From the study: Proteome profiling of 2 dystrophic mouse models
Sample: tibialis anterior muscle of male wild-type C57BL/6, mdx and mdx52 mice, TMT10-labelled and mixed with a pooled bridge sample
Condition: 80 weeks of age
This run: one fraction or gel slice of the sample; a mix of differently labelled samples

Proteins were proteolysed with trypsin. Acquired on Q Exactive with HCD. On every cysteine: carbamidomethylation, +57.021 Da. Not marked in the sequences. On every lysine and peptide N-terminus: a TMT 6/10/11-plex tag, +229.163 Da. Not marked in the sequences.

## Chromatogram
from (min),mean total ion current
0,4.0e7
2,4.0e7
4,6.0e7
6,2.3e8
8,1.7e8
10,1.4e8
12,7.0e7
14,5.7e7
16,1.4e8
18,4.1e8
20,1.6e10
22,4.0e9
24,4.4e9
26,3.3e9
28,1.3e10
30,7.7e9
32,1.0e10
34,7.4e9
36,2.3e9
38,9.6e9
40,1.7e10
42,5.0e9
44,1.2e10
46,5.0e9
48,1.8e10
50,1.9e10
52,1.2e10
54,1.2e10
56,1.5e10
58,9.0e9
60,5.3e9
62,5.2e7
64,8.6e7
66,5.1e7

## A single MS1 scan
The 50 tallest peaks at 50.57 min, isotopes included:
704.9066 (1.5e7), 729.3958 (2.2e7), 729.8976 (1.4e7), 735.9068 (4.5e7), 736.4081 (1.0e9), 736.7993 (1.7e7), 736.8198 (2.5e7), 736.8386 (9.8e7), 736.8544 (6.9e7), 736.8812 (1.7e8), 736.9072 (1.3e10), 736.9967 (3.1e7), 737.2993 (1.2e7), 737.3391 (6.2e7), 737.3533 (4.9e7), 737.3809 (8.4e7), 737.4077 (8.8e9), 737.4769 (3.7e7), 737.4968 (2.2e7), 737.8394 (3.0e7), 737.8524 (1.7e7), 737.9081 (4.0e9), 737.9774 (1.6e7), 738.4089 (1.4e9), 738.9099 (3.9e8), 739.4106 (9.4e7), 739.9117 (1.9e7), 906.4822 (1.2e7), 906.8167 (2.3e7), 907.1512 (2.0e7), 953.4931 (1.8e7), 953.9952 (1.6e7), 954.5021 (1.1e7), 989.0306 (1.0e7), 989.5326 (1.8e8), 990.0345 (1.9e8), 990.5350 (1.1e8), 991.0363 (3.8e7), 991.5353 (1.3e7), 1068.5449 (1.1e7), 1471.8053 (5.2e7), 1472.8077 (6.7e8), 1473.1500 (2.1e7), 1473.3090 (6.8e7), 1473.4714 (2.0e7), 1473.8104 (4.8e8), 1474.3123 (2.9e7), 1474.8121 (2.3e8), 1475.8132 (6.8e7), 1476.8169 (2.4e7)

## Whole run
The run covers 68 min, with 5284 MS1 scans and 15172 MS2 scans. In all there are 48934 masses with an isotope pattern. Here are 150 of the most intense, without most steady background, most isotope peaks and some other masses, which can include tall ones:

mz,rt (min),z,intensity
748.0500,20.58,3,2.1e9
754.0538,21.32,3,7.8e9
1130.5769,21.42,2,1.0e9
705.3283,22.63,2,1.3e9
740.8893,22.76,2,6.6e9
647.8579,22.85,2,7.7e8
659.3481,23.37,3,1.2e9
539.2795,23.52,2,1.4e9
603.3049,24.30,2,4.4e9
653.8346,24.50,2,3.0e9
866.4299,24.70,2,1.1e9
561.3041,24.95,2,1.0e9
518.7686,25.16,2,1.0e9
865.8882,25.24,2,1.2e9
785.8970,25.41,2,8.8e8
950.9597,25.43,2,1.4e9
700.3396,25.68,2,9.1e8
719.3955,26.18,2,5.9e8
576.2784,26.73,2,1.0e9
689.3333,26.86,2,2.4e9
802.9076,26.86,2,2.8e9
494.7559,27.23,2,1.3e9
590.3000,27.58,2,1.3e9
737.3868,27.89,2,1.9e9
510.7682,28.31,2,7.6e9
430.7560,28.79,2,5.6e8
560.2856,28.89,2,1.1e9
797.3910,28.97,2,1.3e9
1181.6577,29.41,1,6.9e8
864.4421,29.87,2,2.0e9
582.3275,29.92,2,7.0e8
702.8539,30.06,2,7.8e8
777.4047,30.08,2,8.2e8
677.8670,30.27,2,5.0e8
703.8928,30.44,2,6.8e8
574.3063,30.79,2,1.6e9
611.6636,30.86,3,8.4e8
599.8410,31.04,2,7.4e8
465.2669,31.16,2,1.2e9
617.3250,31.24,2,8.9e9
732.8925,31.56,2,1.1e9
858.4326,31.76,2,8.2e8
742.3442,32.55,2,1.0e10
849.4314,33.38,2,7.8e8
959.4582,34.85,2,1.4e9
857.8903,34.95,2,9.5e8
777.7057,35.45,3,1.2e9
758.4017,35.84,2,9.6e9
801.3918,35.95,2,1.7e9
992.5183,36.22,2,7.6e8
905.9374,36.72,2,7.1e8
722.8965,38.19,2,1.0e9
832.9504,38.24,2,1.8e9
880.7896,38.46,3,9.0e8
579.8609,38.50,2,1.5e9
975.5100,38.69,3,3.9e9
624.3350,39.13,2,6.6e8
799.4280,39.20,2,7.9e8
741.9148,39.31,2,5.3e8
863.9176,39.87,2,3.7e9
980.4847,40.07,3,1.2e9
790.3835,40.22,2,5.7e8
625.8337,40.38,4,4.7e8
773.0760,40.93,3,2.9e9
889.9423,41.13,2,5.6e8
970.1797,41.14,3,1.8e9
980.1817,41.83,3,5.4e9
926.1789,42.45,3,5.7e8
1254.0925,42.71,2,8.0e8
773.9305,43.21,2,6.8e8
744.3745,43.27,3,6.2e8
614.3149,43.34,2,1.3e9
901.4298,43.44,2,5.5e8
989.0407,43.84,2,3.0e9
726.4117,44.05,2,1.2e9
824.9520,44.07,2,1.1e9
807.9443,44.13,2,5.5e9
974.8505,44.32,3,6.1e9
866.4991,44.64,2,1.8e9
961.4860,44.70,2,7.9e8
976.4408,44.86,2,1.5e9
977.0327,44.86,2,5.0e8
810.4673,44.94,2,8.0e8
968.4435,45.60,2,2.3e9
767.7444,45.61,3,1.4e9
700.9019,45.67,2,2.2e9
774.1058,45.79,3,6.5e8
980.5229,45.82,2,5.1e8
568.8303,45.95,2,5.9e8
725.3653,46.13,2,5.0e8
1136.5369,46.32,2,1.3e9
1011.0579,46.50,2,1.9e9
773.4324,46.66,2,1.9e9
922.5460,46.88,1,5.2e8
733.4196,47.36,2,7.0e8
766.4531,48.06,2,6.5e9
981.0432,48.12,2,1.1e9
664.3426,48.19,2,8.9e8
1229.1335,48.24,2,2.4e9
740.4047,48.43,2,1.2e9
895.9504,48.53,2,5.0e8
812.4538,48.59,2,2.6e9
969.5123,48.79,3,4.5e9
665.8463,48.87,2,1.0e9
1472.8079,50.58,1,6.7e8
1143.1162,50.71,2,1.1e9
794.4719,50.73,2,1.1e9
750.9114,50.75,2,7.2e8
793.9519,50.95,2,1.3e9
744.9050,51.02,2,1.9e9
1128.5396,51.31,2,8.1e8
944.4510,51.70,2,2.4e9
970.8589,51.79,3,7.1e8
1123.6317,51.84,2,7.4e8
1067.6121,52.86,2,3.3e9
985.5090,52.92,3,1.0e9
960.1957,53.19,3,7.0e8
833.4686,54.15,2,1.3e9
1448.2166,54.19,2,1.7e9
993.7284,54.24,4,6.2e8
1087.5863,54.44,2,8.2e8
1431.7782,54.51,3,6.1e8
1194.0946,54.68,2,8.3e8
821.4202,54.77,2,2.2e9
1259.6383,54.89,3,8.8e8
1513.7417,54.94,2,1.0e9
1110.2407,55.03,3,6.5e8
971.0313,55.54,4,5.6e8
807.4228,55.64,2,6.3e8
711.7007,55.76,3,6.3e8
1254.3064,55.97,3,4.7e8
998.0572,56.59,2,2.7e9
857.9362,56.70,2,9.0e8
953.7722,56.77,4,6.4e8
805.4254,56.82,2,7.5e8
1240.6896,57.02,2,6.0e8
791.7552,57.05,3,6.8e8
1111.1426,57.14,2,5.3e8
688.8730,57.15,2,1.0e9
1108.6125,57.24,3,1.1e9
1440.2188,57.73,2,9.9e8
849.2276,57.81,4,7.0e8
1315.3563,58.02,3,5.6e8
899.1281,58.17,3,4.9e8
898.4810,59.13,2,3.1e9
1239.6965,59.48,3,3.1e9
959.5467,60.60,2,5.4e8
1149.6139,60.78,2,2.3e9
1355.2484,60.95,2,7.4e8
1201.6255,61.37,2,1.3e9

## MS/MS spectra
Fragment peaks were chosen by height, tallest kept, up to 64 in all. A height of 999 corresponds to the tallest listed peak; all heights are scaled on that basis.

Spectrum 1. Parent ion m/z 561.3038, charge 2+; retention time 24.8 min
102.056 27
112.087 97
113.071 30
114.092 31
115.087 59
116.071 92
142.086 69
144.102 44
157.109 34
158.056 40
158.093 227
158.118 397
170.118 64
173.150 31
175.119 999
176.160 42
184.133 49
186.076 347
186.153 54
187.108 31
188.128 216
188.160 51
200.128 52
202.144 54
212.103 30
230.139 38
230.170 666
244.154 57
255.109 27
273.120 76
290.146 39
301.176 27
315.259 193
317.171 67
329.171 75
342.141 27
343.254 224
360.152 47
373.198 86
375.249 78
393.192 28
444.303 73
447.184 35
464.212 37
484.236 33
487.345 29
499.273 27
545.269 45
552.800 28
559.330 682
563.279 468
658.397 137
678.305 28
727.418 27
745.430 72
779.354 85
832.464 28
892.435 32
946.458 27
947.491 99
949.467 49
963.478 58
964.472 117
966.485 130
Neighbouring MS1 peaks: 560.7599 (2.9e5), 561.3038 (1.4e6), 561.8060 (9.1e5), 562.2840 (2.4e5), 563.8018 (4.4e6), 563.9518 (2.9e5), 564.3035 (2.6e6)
Ion assignments: 112.087 immonium R-NH3 | 157.109 y1-H2O | 158.093 y1-NH3 | 175.119 y1 | 187.108 VS internal | 230.170 tag ion | 273.120 y2-NH3 | 290.146 y2 | 315.259 a1 | 343.254 b1 | 360.152 y3-NH3 | 444.303 b2 | 447.184 y4-NH3 | 464.212 y4 | 545.269 y5-H2O | 559.330 b3 | 563.279 y5 | 658.397 b4 | 678.305 y6 | 727.418 b5-H2O | 745.430 b5 | 779.354 y7 | 832.464 b6 | 947.491 b7
Call: ITDVSSDR
Match probability: 99%
Protein: Titin (Ttn, A2ASS6)

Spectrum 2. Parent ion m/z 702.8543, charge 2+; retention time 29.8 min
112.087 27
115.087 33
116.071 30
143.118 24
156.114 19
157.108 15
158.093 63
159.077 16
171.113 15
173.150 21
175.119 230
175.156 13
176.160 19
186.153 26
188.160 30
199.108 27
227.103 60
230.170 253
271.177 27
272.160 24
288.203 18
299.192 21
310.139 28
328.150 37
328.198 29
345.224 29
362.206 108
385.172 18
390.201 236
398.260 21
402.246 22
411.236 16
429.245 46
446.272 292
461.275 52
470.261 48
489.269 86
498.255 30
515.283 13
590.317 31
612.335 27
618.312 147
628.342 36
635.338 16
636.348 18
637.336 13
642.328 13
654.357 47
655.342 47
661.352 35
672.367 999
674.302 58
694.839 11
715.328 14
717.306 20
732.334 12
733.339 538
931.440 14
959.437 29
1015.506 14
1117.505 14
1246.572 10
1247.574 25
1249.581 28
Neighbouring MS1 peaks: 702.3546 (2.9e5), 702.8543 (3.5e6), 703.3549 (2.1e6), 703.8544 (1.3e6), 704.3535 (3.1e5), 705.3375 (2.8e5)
Ion assignments: 112.087 immonium R-NH3 | 143.118 GL-CO internal | 157.108 y1-H2O | 158.093 y1-NH3 | 159.077 TG internal | 171.113 GL internal | 175.119 y1 | 199.108 PE-CO internal | 227.103 PE internal | 230.170 tag ion | 271.177 y2-NH3 | 272.160 TGL internal | 288.203 y2 | 310.139 PET-H2O internal | 328.150 PET internal | 328.198 y3-NH3 | 345.224 y3 | 362.206 a1 | 385.172 PETG internal | 390.201 b1 | 429.245 y4-NH3 | 446.272 y4 | 461.275 a2 | 489.269 b2 | 498.255 PETGL internal | 590.317 a3 | 618.312 b3 | 654.357 y6-H2O | 655.342 y6-NH3 | 672.367 y6 | 715.328 b4-H2O | 733.339 b4 | 931.440 a6 | 959.437 b6 | 1015.506 y9 | 1117.505 b8
Call: CVEDPETGLR
Match probability: 99%
Protein: Plectin (Plec, Q9QXS1)

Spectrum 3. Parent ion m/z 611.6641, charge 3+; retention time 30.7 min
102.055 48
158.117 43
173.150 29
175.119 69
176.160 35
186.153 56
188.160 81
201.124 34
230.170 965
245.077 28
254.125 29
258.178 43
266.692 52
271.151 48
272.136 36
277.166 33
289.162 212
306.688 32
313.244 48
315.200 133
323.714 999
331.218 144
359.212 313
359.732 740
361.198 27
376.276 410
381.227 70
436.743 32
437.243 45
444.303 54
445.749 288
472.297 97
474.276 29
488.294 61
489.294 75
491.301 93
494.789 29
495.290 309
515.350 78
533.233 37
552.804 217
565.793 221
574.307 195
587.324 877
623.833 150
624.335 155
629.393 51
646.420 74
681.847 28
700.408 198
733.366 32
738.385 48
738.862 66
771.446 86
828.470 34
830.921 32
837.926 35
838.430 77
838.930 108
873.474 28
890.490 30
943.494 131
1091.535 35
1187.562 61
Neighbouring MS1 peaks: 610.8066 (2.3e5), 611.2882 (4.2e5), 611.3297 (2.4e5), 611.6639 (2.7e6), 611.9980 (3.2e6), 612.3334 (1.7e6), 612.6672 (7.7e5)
Ion assignments: 102.055 immonium E | 230.170 tag ion | 245.077 DE internal | 258.178 y2-NH3(2+) | 266.692 y2(2+) | 271.151 NR internal | 315.200 y3-NH3(2+) | 323.714 y3(2+) | 331.218 a1 | 359.212 b1 | 376.276 y1 | 381.227 y4(2+) | 436.743 y5-H2O(2+) | 444.303 a2 | 445.749 y5(2+) | 472.297 b2 | 515.350 y2-NH3 | 587.324 b3 | 623.833 y9(2+) | 624.335 y9(2+)+i | 629.393 y3-NH3 | 646.420 y3 | 700.408 b4 | 771.446 b5 | 828.470 b6 | 890.490 y5 | 943.494 b7 | 1187.562 b9
Call: ELDIAGDEDNRK
Match probability: 99%
Protein: SH3 domain-binding glutamic acid-rich protein (Sh3bgr, Q9WUZ7)

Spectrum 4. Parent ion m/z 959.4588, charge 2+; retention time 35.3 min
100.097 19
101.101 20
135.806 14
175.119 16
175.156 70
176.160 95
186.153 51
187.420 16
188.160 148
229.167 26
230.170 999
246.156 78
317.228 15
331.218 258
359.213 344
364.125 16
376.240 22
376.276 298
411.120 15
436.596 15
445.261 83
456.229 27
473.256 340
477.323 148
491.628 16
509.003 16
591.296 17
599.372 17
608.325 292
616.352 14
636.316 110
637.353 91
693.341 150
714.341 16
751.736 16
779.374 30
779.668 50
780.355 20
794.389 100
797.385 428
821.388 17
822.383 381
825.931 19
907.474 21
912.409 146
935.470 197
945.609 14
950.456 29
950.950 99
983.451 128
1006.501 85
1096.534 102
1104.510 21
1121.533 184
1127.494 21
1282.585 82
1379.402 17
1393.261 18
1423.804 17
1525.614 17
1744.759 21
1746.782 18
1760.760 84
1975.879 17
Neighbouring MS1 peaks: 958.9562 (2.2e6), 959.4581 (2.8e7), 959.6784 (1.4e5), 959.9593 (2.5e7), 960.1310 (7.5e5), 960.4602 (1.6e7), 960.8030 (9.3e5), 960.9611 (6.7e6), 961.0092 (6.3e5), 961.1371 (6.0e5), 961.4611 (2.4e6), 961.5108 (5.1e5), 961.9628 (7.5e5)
Ion assignments: 230.170 tag ion | 331.218 a1 | 359.213 b1 | 376.276 y1 | 445.261 a2 | 456.229 b2-NH3 | 473.256 b2 | 477.323 y2 | 608.325 a3 | 636.316 b3 | 637.353 y3 | 693.341 b4 | 779.374 y4-H2O | 780.355 y11(2+) | 794.389 a5 | 797.385 y4 | 822.383 b5 | 907.474 a6 | 912.409 y5 | 935.470 b6 | 950.456 p-H2O(2+) | 950.950 p-NH3(2+) | 983.451 y6 | 1006.501 b7 | 1096.534 y7 | 1104.510 b8-NH3 | 1121.533 b8 | 1282.585 y9 | 1525.614 b11-NH3
Call: ENYGELADCCTK
Match probability: 99%
Protein: Albumin (Alb, P07724)

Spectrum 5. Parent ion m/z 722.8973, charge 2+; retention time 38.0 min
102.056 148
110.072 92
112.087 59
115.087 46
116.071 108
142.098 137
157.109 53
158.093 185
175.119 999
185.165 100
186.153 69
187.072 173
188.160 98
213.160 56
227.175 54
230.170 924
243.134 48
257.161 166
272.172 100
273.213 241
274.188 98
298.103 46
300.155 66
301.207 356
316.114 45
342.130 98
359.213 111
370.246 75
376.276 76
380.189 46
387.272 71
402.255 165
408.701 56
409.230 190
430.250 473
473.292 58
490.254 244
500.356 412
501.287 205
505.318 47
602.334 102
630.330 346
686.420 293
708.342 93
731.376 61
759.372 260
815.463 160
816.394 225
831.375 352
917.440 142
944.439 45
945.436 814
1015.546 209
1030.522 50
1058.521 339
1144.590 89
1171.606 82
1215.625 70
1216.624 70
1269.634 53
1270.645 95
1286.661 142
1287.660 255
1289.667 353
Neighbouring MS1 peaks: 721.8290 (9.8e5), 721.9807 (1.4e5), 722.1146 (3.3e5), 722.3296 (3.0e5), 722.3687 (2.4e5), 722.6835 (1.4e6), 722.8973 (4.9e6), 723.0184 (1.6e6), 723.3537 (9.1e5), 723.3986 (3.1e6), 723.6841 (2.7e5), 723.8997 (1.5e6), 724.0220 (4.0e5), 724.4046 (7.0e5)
Ion assignments: 102.056 immonium E | 112.087 immonium R-NH3 | 157.109 y1-H2O | 158.093 y1-NH3 | 175.119 y1 | 185.165 LV-CO internal | 187.072 EG internal | 213.160 LV internal | 227.175 LL internal | 230.170 tag ion | 243.134 EL internal | 257.161 y2-NH3 | 273.213 a1 | 274.188 y2 | 298.103 EEG-H2O internal | 300.155 GEL internal | 301.207 b1 | 316.114 EEG internal | 370.246 y3-NH3 | 387.272 y3 | 402.255 a2 | 430.250 b2 | 473.292 a3 | 500.356 y4 | 501.287 b3 | 602.334 a4 | 630.330 b4 | 686.420 y6 | 731.376 a5 | 759.372 b5 | 815.463 y7 | 816.394 b6 | 917.440 a7 | 945.436 b7 | 1015.546 y9 | 1030.522 a8 | 1058.521 b8 | 1144.590 y10 | 1171.606 b9
Call: AEAEEGELLVR
Match probability: 99%
Protein: Ryanodine receptor 1 (Ryr1, E9PZQ0)

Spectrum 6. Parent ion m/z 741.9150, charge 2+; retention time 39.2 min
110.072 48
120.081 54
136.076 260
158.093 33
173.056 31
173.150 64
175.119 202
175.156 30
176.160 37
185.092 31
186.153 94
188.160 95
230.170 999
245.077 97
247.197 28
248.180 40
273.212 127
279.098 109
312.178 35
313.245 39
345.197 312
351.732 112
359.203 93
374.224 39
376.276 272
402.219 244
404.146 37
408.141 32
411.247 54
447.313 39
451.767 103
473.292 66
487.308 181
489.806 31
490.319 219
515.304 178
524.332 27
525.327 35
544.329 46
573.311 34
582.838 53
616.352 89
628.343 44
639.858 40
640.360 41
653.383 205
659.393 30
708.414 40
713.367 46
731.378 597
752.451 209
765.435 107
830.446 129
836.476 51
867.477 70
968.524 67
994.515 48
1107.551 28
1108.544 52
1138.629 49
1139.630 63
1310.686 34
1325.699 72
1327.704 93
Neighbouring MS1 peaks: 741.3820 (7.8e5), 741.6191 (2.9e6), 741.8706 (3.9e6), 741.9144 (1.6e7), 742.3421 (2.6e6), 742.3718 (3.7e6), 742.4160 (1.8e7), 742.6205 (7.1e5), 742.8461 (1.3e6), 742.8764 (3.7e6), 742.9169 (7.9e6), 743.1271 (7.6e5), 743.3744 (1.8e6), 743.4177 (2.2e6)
Ion assignments: 136.076 immonium Y | 230.170 tag ion | 345.197 b1 | 374.224 a2 | 376.276 y1 | 402.219 b2 | 473.292 y2-NH3 | 487.308 a3 | 490.319 y2 | 515.304 b3 | 616.352 b4 | 653.383 y3 | 713.367 b5-H2O | 731.378 b5 | 752.451 y4 | 830.446 b6 | 867.477 y5 | 968.524 y6 | 1107.551 b8 | 1138.629 y8 | 1139.630 y8+i
Call: DGLTDVYNK
Match probability: 99%
Protein: Acetyl-CoA acetyltransferase, mitochondrial (Acat1, Q8QZT1)

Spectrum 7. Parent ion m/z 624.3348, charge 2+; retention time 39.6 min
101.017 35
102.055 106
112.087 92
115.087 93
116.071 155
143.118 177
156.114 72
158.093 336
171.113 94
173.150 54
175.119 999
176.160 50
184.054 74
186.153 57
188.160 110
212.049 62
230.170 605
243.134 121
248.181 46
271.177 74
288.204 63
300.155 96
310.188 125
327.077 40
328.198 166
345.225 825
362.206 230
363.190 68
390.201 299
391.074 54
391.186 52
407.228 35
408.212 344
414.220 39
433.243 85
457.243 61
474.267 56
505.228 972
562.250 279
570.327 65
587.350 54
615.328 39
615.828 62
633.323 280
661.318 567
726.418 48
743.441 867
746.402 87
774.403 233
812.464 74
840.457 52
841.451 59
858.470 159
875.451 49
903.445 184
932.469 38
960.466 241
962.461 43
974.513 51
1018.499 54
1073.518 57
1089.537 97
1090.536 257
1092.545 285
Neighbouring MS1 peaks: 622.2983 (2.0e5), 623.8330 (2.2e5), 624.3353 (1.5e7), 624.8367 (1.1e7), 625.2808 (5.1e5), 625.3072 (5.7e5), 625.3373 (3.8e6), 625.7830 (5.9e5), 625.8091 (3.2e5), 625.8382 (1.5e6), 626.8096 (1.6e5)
Ion assignments: 102.055 immonium E | 112.087 immonium R-NH3 | 143.118 GI-CO internal | 158.093 y1-NH3 | 171.113 GI internal | 175.119 y1 | 230.170 tag ion | 243.134 LE internal | 271.177 y2-NH3 | 288.204 y2 | 300.155 LEG internal | 328.198 y3-NH3 | 345.225 y3 | 362.206 a1 | 390.201 b1 | 457.243 y4-NH3 | 474.267 y4 | 505.228 b2 | 562.250 b3 | 570.327 y5-NH3 | 587.350 y5 | 615.328 p-H2O(2+) | 615.828 p-NH3(2+) | 633.323 a4 | 661.318 b4 | 726.418 y7-NH3 | 743.441 y7 | 774.403 b5 | 840.457 y8-H2O | 858.470 y8 | 875.451 a6 | 903.445 b6 | 932.469 a7 | 960.466 b7
Call: CN[Deamidated]GVLEGIR
Match probability: 99%
Protein: Myosin-4 (Myh4, Q5SX39) (or a close relative)

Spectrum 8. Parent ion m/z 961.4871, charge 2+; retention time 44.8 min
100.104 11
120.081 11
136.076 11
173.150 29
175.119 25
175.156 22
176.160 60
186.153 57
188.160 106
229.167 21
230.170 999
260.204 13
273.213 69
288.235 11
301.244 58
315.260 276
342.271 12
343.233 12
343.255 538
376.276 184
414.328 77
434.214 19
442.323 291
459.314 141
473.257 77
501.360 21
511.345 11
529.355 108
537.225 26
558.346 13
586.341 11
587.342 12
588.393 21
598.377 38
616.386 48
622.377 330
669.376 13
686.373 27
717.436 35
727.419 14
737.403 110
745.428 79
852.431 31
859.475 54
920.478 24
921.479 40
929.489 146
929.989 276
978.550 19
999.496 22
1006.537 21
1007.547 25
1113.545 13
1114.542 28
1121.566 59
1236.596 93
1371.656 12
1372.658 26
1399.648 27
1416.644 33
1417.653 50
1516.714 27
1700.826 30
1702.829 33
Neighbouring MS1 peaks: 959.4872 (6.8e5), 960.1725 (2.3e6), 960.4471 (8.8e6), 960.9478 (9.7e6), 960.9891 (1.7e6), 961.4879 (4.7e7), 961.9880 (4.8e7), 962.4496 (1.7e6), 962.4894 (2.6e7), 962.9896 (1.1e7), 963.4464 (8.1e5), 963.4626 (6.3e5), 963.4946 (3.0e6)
Ion assignments: 120.081 immonium F | 136.076 immonium Y | 230.170 tag ion | 315.260 a1 | 343.255 b1 | 376.276 y1 | 414.328 a2 | 442.323 b2 | 459.314 y2-CH4SO | 501.360 a3 | 511.345 b3-H2O | 529.355 b3 | 588.393 a4 | 598.377 b4-H2O | 616.386 b4 | 622.377 y3-CH4SO | 686.373 y3 | 717.436 a5 | 727.419 b5-H2O | 737.403 y4-CH4SO | 745.428 b5 | 852.431 y5-CH4SO | 859.475 b6 | 929.489 p-CH4SO(2+) | 929.989 p-CH4SO(2+)+i | 978.550 a7 | 999.496 y6-CH4SO | 1006.537 b7 | 1007.547 b7+i | 1113.545 y7-CH4SO | 1121.566 b8 | 1236.596 b9 | 1371.656 a10 | 1399.648 b10 | 1416.644 y10-CH4SO | 1417.653 y10-CH4SO+i
Call: LVSSENFDDYM[Oxidation]K
Match probability: 99%
Protein: Fatty acid-binding protein, adipocyte (Fabp4, P04117)

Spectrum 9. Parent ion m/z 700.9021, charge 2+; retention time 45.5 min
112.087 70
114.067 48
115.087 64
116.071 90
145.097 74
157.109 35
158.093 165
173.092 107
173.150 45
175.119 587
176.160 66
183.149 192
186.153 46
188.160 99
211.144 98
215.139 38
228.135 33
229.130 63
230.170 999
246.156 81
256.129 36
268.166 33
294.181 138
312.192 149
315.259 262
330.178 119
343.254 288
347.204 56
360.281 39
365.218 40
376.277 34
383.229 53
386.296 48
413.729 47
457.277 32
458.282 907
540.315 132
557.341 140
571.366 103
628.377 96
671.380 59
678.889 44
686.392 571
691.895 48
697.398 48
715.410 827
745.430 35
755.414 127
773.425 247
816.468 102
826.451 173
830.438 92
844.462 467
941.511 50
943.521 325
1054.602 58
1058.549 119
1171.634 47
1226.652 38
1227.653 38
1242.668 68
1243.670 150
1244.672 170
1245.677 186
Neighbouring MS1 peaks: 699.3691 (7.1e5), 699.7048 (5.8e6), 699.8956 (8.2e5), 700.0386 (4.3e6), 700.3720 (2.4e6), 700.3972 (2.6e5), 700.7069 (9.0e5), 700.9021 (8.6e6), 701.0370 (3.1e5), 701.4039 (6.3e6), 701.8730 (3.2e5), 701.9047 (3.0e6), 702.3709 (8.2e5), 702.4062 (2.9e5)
Ion assignments: 112.087 immonium R-NH3 | 145.097 TA-CO internal | 157.109 y1-H2O | 158.093 y1-NH3 | 173.092 TA internal | 175.119 y1 | 183.149 PI-CO internal | 211.144 PI internal | 215.139 IT internal | 229.130 y2-NH3 | 230.170 tag ion | 246.156 y2 | 256.129 SAP internal | 294.181 PIT-H2O internal | 312.192 PIT internal | 315.259 a1 | 330.178 y3-NH3 | 343.254 b1 | 347.204 y3 | 383.229 APIT internal | 458.282 b2 | 540.315 y5-NH3 | 557.341 y5 | 571.366 b3 | 628.377 y6 | 686.392 b4 | 691.895 p-H2O(2+) | 697.398 y7-H2O | 715.410 y7 | 745.430 a5 | 755.414 b5-H2O | 773.425 b5 | 816.468 a6 | 826.451 b6-H2O | 830.438 y8 | 844.462 b6 | 941.511 b7 | 943.521 y9 | 1054.602 b8 | 1058.549 y10
Call: LDIDSAPITAR
Match probability: 99%
Protein: Pyruvate kinase PKM (Pkm, P52480)

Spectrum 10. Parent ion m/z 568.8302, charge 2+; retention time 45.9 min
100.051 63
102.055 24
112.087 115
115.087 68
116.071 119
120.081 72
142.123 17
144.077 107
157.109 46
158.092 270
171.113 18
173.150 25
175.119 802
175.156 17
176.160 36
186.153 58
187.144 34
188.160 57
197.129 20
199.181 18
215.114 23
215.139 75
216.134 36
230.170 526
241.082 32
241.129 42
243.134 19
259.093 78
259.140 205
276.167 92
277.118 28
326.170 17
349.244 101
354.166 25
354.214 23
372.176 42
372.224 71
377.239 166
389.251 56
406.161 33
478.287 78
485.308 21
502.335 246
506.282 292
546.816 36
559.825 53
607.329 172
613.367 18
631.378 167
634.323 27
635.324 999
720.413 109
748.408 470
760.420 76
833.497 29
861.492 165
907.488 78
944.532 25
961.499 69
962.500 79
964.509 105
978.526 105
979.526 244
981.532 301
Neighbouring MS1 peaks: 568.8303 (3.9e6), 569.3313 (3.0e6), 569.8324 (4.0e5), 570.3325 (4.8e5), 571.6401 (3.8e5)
Ion assignments: 102.055 immonium E | 112.087 immonium R-NH3 | 120.081 immonium F | 157.109 y1-H2O | 158.092 y1-NH3 | 175.119 y1 | 187.144 LT-CO internal | 197.129 LT-H2O internal | 215.139 LT internal | 230.170 tag ion | 241.082 EE-H2O internal | 243.134 EI internal | 259.093 EE internal | 259.140 y2-NH3 | 276.167 y2 | 349.244 a1 | 354.166 EEI-H2O internal | 372.176 EEI internal | 372.224 y3-NH3 | 377.239 b1 | 389.251 y3 | 478.287 a2 | 485.308 y4-NH3 | 502.335 y4 | 506.282 b2 | 559.825 p-H2O(2+) | 607.329 a3 | 613.367 y5-H2O | 631.378 y5 | 635.324 b3 | 720.413 a4 | 748.408 b4 | 760.420 y6 | 833.497 a5 | 861.492 b5 | 944.532 b6-H2O
Call: FEEILTR
Match probability: 99%
Protein: Creatine kinase M-type (Ckm, P07310)

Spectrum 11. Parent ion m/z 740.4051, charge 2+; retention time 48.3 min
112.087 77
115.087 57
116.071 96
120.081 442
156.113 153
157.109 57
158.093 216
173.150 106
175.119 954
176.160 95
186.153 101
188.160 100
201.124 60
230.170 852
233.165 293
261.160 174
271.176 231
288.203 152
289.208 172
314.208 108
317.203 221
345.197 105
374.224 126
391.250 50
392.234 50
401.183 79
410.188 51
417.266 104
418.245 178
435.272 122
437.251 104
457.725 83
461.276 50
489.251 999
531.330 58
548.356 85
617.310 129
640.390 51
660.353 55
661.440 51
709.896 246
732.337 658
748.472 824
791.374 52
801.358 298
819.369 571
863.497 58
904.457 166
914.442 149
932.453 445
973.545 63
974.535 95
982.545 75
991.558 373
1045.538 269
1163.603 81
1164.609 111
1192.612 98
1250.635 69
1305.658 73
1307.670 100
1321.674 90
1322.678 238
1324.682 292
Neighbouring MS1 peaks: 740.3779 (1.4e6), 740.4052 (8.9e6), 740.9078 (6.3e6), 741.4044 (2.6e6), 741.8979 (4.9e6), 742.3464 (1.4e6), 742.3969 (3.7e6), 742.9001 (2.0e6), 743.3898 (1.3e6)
Ion assignments: 112.087 immonium R-NH3 | 120.081 immonium F | 157.109 y1-H2O | 158.093 y1-NH3 | 175.119 y1 | 201.124 SI internal | 230.170 tag ion | 233.165 LF-CO internal | 261.160 LF internal | 271.176 y2-NH3 | 288.203 y2 | 289.208 a1 | 314.208 SIL internal | 317.203 b1 | 374.224 b2 | 418.245 y3-NH3 | 435.272 y3 | 461.276 SILF internal | 489.251 b3 | 531.330 y4-NH3 | 548.356 y4 | 617.310 b4 | 661.440 y5 | 732.337 b5 | 748.472 y6 | 791.374 a6 | 801.358 b6-H2O | 819.369 b6 | 863.497 y7 | 904.457 a7 | 914.442 b7-H2O | 932.453 b7 | 973.545 y8-H2O | 974.535 y8-NH3 | 991.558 y8 | 1045.538 b8 | 1163.603 y10 | 1164.609 a9 | 1192.612 b9
Call: SGDQDSILFIR
Match probability: 99%
Protein: Myosin-binding protein H (Mybph, P70402)

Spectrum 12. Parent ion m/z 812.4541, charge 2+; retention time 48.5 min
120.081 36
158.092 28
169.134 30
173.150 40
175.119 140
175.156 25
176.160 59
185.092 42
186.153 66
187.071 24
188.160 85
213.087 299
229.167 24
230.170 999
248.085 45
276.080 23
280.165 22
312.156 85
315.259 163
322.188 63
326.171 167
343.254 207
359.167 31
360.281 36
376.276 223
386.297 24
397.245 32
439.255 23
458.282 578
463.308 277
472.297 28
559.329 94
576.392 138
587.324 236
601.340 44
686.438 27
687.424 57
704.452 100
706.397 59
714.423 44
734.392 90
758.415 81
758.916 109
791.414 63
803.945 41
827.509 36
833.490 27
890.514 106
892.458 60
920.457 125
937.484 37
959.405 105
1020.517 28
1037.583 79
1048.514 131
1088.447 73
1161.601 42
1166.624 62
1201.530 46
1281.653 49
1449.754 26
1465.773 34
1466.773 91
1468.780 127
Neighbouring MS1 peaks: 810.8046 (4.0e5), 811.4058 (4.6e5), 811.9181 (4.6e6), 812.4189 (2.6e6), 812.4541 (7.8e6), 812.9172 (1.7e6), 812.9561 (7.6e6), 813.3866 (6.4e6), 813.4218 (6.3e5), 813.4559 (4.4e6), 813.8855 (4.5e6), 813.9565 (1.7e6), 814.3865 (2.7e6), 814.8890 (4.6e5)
Ion assignments: 120.081 immonium F | 187.071 GE internal | 230.170 tag ion | 315.259 a1 | 343.254 b1 | 376.276 y1 | 458.282 b2 | 463.308 y2 | 559.329 a3 | 576.392 y3 | 587.324 b3 | 686.438 y4-H2O | 687.424 y4-NH3 | 704.452 y4 | 706.397 a4 | 734.392 b4 | 791.414 b5 | 803.945 p-NH3(2+) | 833.490 y5 | 890.514 y6 | 892.458 a6 | 920.457 b6 | 1020.517 a7 | 1037.583 y7 | 1048.514 b7 | 1161.601 b8 | 1166.624 y8 | 1281.653 y9
Call: LDEFGEQLSK
Match probability: 99%
Protein: Sarcoplasmic/endoplasmic reticulum calcium ATPase 1 (Atp2a1, Q8R429) (or a close relative)

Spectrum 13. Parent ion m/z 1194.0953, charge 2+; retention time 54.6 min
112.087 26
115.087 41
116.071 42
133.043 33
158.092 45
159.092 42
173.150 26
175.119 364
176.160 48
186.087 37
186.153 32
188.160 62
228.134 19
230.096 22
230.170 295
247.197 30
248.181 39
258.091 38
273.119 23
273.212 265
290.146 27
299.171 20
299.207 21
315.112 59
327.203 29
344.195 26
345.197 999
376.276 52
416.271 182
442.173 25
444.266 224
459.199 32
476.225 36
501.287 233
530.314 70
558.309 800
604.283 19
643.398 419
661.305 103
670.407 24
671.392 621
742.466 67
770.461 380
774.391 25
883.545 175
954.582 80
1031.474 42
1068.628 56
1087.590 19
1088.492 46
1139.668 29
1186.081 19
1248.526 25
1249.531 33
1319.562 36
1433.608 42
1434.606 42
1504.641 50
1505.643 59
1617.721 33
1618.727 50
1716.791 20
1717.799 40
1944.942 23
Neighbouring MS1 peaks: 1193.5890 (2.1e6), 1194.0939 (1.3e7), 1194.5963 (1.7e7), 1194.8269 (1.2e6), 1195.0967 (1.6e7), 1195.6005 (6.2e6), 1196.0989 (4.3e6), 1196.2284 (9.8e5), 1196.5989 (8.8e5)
Ion assignments: 112.087 immonium R-NH3 | 133.043 immonium C(cam) | 158.092 y1-NH3 | 159.092 immonium W | 175.119 y1 | 186.087 AN internal | 228.134 GGI internal | 230.096 PC-CO internal | 230.170 tag ion | 258.091 PC internal | 273.119 y2-NH3 | 290.146 y2 | 299.171 LAN internal | 315.112 CGP internal | 327.203 VGGI internal | 345.197 b1 | 416.271 a2 | 444.266 b2 | 459.199 y3-NH3 | 476.225 y3 | 501.287 b3 | 530.314 a4 | 558.309 b4 | 604.283 y4 | 643.398 a5 | 661.305 y5 | 671.392 b5 | 742.466 a6 | 770.461 b6 | 774.391 y6 | 883.545 b7 | 954.582 b8 | 1031.474 y8 | 1068.628 b9 | 1088.492 y9 | 1139.668 b10 | 1248.526 y10 | 1249.531 y10+i | 1319.562 y11 | 1433.608 y12 | 1434.606 y12+i | 1504.641 y13 | 1505.643 y13+i | 1617.721 y14 | 1618.727 y14+i | 1716.791 y15 | 1717.799 y15+i
Call: DVGGIVLANACGPCIGQWDR
Match probability: 99%
Protein: Aconitate hydratase, mitochondrial (Aco2, Q99KI0)

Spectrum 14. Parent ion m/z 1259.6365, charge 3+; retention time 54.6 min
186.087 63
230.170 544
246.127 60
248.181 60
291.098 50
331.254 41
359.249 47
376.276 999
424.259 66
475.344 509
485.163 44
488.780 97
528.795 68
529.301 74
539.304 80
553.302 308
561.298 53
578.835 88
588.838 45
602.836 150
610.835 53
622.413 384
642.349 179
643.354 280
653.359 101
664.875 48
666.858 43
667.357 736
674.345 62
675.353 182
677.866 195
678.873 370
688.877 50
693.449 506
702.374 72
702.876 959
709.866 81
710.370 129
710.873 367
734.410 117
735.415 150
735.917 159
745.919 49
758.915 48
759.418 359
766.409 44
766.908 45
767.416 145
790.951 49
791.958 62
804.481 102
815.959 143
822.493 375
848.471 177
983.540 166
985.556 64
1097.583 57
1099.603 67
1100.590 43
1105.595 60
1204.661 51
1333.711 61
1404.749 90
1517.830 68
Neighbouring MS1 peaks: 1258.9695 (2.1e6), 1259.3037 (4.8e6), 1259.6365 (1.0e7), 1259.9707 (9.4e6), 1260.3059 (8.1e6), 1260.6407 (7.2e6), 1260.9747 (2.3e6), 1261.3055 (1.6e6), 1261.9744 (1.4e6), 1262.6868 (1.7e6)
Ion assignments: 230.170 tag ion | 359.249 y1-NH3 | 376.276 y1 | 475.344 y2 | 561.298 b5(2+) | 610.835 b6(2+) | 622.413 y3 | 675.353 b7(2+) | 693.449 y4 | 710.873 b8(2+) | 767.416 b9(2+) | 804.481 y5-H2O | 822.493 y5 | 985.556 y6 | 1099.603 y7
Call: M[Oxidation]KEEEVEALLAGQEDSNGCINYEAFVK
Match probability: 90%
Protein: Myosin light chain 1/3, skeletal muscle isoform (Myl1, P05977)

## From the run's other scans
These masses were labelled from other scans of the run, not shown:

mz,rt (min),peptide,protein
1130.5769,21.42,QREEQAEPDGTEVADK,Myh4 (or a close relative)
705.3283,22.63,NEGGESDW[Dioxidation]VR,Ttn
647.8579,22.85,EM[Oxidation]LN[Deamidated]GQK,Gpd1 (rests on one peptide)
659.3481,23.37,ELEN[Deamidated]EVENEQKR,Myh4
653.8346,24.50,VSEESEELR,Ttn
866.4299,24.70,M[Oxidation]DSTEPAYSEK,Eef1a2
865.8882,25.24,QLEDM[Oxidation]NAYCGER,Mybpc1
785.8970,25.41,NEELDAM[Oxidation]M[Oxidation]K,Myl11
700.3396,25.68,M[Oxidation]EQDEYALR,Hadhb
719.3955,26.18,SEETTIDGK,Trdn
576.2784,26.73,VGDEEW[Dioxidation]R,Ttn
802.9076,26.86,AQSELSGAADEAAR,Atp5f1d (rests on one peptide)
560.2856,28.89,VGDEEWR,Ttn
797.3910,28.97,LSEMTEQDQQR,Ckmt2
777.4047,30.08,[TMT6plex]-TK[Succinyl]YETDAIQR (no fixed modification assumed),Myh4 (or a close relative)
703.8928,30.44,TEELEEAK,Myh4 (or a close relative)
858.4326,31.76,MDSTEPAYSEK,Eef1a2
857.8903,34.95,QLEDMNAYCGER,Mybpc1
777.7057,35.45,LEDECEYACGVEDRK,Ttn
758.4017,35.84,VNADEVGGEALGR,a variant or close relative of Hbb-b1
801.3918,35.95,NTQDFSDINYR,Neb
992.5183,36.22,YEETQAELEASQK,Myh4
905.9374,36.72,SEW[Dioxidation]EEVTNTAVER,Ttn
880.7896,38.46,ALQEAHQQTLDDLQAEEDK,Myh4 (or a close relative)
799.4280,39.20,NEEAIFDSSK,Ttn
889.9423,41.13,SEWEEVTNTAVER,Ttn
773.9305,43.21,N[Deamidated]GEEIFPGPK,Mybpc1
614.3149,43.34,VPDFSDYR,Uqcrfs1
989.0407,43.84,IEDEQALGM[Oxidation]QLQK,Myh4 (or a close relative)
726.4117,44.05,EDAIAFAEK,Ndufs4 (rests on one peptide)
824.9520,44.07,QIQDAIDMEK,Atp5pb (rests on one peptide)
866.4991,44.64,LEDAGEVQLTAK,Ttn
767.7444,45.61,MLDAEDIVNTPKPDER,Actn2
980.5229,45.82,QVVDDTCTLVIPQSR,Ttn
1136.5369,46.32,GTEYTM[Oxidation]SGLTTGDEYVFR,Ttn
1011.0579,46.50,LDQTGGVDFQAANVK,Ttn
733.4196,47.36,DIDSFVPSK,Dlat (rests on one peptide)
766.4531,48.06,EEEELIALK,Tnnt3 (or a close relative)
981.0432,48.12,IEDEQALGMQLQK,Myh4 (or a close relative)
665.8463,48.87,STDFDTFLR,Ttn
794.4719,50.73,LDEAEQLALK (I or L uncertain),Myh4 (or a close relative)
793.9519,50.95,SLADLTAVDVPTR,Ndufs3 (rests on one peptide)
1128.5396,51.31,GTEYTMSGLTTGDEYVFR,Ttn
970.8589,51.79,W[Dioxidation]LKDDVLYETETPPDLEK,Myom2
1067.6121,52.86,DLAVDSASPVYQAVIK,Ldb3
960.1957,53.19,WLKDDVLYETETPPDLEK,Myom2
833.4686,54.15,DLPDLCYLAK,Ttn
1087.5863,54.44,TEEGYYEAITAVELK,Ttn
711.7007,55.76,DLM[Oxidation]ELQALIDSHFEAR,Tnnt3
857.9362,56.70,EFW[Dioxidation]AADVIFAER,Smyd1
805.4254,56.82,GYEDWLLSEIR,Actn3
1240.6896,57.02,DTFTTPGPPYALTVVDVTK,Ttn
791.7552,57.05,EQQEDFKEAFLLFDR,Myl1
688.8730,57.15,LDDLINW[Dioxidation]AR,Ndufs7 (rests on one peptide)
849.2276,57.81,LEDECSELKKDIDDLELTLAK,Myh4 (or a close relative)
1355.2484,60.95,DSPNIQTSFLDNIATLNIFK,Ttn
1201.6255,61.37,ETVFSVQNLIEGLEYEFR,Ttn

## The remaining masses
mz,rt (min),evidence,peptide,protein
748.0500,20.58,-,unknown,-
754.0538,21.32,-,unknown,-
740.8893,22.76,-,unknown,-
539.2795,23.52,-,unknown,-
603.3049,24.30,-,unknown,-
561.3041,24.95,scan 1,ITDVSSDR,Ttn
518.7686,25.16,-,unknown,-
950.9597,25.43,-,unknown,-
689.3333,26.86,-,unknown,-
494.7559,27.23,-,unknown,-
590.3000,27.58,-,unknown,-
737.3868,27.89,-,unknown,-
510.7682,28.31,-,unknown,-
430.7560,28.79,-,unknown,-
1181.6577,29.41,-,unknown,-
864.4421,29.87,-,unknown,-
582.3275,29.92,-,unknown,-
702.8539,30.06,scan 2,CVEDPETGLR,Plec
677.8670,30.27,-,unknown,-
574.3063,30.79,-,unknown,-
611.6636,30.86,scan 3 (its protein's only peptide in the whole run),ELDIAGDEDNRK,Sh3bgr (rests on one peptide)
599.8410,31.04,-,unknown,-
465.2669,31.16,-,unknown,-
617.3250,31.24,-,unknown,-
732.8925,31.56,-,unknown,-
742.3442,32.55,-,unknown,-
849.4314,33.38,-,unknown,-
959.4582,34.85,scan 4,ENYGELADCCTK,Alb
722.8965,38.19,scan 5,AEAEEGELLVR,Ryr1
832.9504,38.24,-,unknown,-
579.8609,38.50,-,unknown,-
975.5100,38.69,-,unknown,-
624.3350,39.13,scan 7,CN[Deamidated]GVLEGIR,Myh4 (or a close relative)
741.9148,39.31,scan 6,DGLTDVYNK,Acat1
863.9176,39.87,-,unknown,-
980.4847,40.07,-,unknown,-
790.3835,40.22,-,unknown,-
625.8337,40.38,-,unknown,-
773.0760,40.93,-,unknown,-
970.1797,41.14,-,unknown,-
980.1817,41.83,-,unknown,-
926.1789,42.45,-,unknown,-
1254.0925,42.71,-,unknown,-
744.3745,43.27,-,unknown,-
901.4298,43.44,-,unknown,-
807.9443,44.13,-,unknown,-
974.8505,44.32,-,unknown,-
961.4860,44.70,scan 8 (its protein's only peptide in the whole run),LVSSENFDDYM[Oxidation]K,Fabp4 (rests on one peptide)
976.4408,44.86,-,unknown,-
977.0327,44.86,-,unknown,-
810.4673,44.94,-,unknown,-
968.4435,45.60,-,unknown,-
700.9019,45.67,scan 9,LDIDSAPITAR,Pkm
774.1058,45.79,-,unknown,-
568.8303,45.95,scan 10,FEEILTR,Ckm
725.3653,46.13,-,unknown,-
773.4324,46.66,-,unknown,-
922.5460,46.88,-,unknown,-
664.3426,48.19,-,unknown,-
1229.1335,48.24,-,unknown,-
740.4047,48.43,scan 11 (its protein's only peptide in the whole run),SGDQDSILFIR,Mybph (rests on one peptide)
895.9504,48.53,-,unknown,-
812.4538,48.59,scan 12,LDEFGEQLSK,Atp2a1 (or a close relative)
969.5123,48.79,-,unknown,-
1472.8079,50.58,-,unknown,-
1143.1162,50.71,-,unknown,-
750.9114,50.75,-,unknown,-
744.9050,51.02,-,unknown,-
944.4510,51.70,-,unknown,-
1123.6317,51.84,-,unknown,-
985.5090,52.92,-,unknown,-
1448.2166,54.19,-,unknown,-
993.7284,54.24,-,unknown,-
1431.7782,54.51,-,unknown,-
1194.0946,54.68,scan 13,DVGGIVLANACGPCIGQWDR,Aco2
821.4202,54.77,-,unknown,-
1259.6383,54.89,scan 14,M[Oxidation]KEEEVEALLAGQEDSNGCINYEAFVK,Myl1
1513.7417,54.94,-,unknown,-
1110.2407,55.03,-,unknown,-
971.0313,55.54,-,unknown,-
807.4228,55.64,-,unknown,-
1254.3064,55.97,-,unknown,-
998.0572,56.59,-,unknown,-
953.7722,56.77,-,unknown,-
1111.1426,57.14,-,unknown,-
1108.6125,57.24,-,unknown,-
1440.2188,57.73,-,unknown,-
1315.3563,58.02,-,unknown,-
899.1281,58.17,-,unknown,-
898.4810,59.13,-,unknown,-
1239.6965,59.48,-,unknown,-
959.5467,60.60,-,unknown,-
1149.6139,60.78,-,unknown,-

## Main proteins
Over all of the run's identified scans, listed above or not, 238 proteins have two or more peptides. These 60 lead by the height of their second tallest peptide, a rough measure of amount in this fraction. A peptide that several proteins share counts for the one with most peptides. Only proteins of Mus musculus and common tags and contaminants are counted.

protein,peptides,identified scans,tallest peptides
"Myosin-4 (Myh4, Q5SX39)",74,186,3.7e9 3.0e9 1.2e9
"Actin, alpha skeletal muscle (Acta1, P68134)",12,74,1.3e10 2.4e9 7.0e8
"Pyruvate kinase PKM (Pkm, P52480)",7,12,3.2e9 2.2e9 5.6e7
"Titin (Ttn, A2ASS6)",159,241,3.0e9 1.9e9 1.8e9
"Myosin-binding protein C, slow-type (Mybpc1, Q6P6L5)",8,15,1.2e9 6.8e8 5.1e7
"Myosin light chain 1/3, skeletal muscle isoform (Myl1, P05977)",11,14,8.8e8 6.8e8 1.3e8
"Troponin T, fast skeletal muscle (Tnnt3, Q9QZ47)",7,17,6.5e9 6.3e8 1.5e8
"Trifunctional enzyme subunit beta, mitochondrial (Hadhb, Q99JY0)",4,9,9.1e8 4.5e8 1.4e7
"Sarcoplasmic/endoplasmic reticulum calcium ATPase 1 (Atp2a1, Q8R429)",15,19,2.6e9 4.3e8 2.8e8
"Ryanodine receptor 1 (Ryr1, E9PZQ0)",13,16,1.0e9 4.3e8 2.2e8
"Myosin-binding protein C, fast-type (Mybpc2, Q5XKE0)",10,14,4.4e8 3.7e8 1.0e8
"Plectin (Plec, Q9QXS1)",9,12,7.8e8 3.1e8 1.7e7
"Myosin regulatory light chain 11 (Myl11, P97457)",13,28,8.8e8 2.7e8 1.8e8
"Junctophilin-2 (Jph2, Q9ET78)",2,6,3.1e8 2.7e8
"Nebulin (Neb, A0A571BF58)",34,43,1.7e9 2.1e8 7.8e7
"Obscurin (Obscn, A2AAJ9)",13,19,1.9e8 1.8e8 8.9e7
"Troponin C, skeletal muscle (Tnnc2, P20801)",7,8,4.1e8 1.6e8 6.9e7
"Annexin A11 (Anxa11, P97384)",3,6,1.6e8 1.6e8 3.9e6
"Ubiquitin-like modifier-activating enzyme 1 (Uba1, Q02053)",2,4,4.6e8 1.5e8
"Alpha-actinin-2 (Actn2, Q9JI91)",9,18,1.4e9 1.4e8 6.1e7
"Creatine kinase M-type (Ckm, P07310)",12,15,5.9e8 1.4e8 1.0e8
"ATP synthase F(1) complex subunit alpha, mitochondrial (Atp5f1a, Q03265)",8,11,3.7e8 1.2e8 1.2e8
"Keratin, type II cytoskeletal 1 (KRT1, P04264, Homo sapiens), a common contaminant",4,7,4.4e8 1.2e8 6.1e6
"Tropomyosin alpha-1 chain (Tpm1, P58771)",16,26,3.3e8 1.1e8 9.0e7
"AHNAK nucleoprotein (Ahnak, E9Q616)",12,15,1.7e8 1.1e8 4.2e7
"NAD-dependent protein deacetylase sirtuin-2 (Sirt2, Q8VDQ8)",2,2,2.0e8 1.1e8
"Tropomyosin beta chain (Tpm2, P58774)",9,12,1.2e8 1.0e8 4.3e7
"Synaptopodin-2 (Synpo2, Q91YE8)",2,4,1.5e8 1.0e8
"14-3-3 protein zeta/delta (Ywhaz, P63101)",5,5,1.2e8 9.7e7 8.5e7
"Myosin-1 (Myh1, Q5SX40)",16,29,1.3e8 9.2e7 7.3e7
"Desmin (Des, P31001)",9,14,1.5e8 8.9e7 2.8e7
"Alpha-actinin-3 (Actn3, O88990)",12,20,7.5e8 8.6e7 5.8e7
"Calsequestrin-1 (Casq1, O09165)",5,6,1.2e8 8.6e7 3.5e7
"Serotransferrin (Tf, Q921I1)",4,7,3.0e8 7.9e7 1.6e7
"NSFL1 cofactor p47 (Nsfl1c, Q9CZ44)",3,3,1.5e8 7.7e7 1.8e7
"Prelamin-A/C (Lmna, P48678)",4,4,1.1e8 6.4e7 1.4e7
"Parvalbumin alpha (Pvalb, P32848)",7,13,2.1e8 6.0e7 5.0e7
"Beta-enolase (Eno3, P21550)",9,11,7.4e7 4.1e7 1.7e7
"Phosphoglycerate mutase 2 (Pgam2, O70250)",2,4,4.6e8 3.9e7
"26S proteasome regulatory subunit 7 (Psmc2, P46471)",2,2,7.4e7 3.8e7
"Laminin subunit gamma-1 (Lamc1, P02468)",9,9,6.8e7 3.7e7 3.0e7
"Myosin-2 (Myh2, G3UW82)",5,7,4.1e8 3.4e7 8.8e6
"ATP-dependent 6-phosphofructokinase, muscle type (Pfkm, P47857)",2,2,3.5e7 3.3e7
"Spectrin beta chain, erythrocytic (Sptb, P15508)",4,4,7.8e7 3.1e7 1.0e7
"Pyruvate dehydrogenase E1 component subunit alpha, somatic form, mitochondrial (Pdha1, P35486)",2,3,5.5e7 3.1e7
"Isoform 3 of Titin (Ttn, A2ASS6-3)",7,8,6.7e7 3.0e7 2.0e7
"Vinculin (Vcl, Q64727)",5,7,1.4e8 3.0e7 1.6e7
"ADP/ATP translocase 1 (Slc25a4, P48962)",3,9,2.4e9 2.9e7 2.1e6
"2-oxoglutarate dehydrogenase complex component E1 (Ogdh, Q60597)",3,3,3.8e8 2.8e7 1.8e6
"ATP synthase F(1) complex catalytic subunit beta, mitochondrial (Atp5f1b, P56480)",10,11,5.8e7 2.6e7 2.5e7
"Dystrophin (Dmd, P11531)",3,3,6.7e7 2.6e7 2.3e7
"Fructose-bisphosphate aldolase A (Aldoa, P05064)",8,31,1.3e10 2.4e7 9.7e6
"Myomesin-1 (Myom1, Q62234)",9,10,5.8e7 2.4e7 1.8e7
"Myosin-9 (Myh9, Q8VDD5)",5,5,5.0e7 2.4e7 1.1e7
"Glucose-6-phosphate isomerase (Gpi, P06745)",3,5,5.2e7 2.4e7 4.4e6
"Cardiomyopathy-associated protein 5 (Cmya5, Q70KF4)",3,3,1.1e8 2.4e7 9.8e6
"Keratin, type I cytoskeletal 9 (KRT9, P35527, Homo sapiens), a common contaminant",4,5,4.6e7 2.3e7 6.8e6
"Myoglobin (Mb, P04247)",6,8,4.1e7 2.2e7 1.2e7
"Alanine--tRNA ligase, cytoplasmic (Aars1, Q8BGQ7)",2,4,4.2e7 2.2e7
"Glycogen phosphorylase, muscle form (Pygm, Q9WUB3)",8,10,2.4e8 2.0e7 1.2e7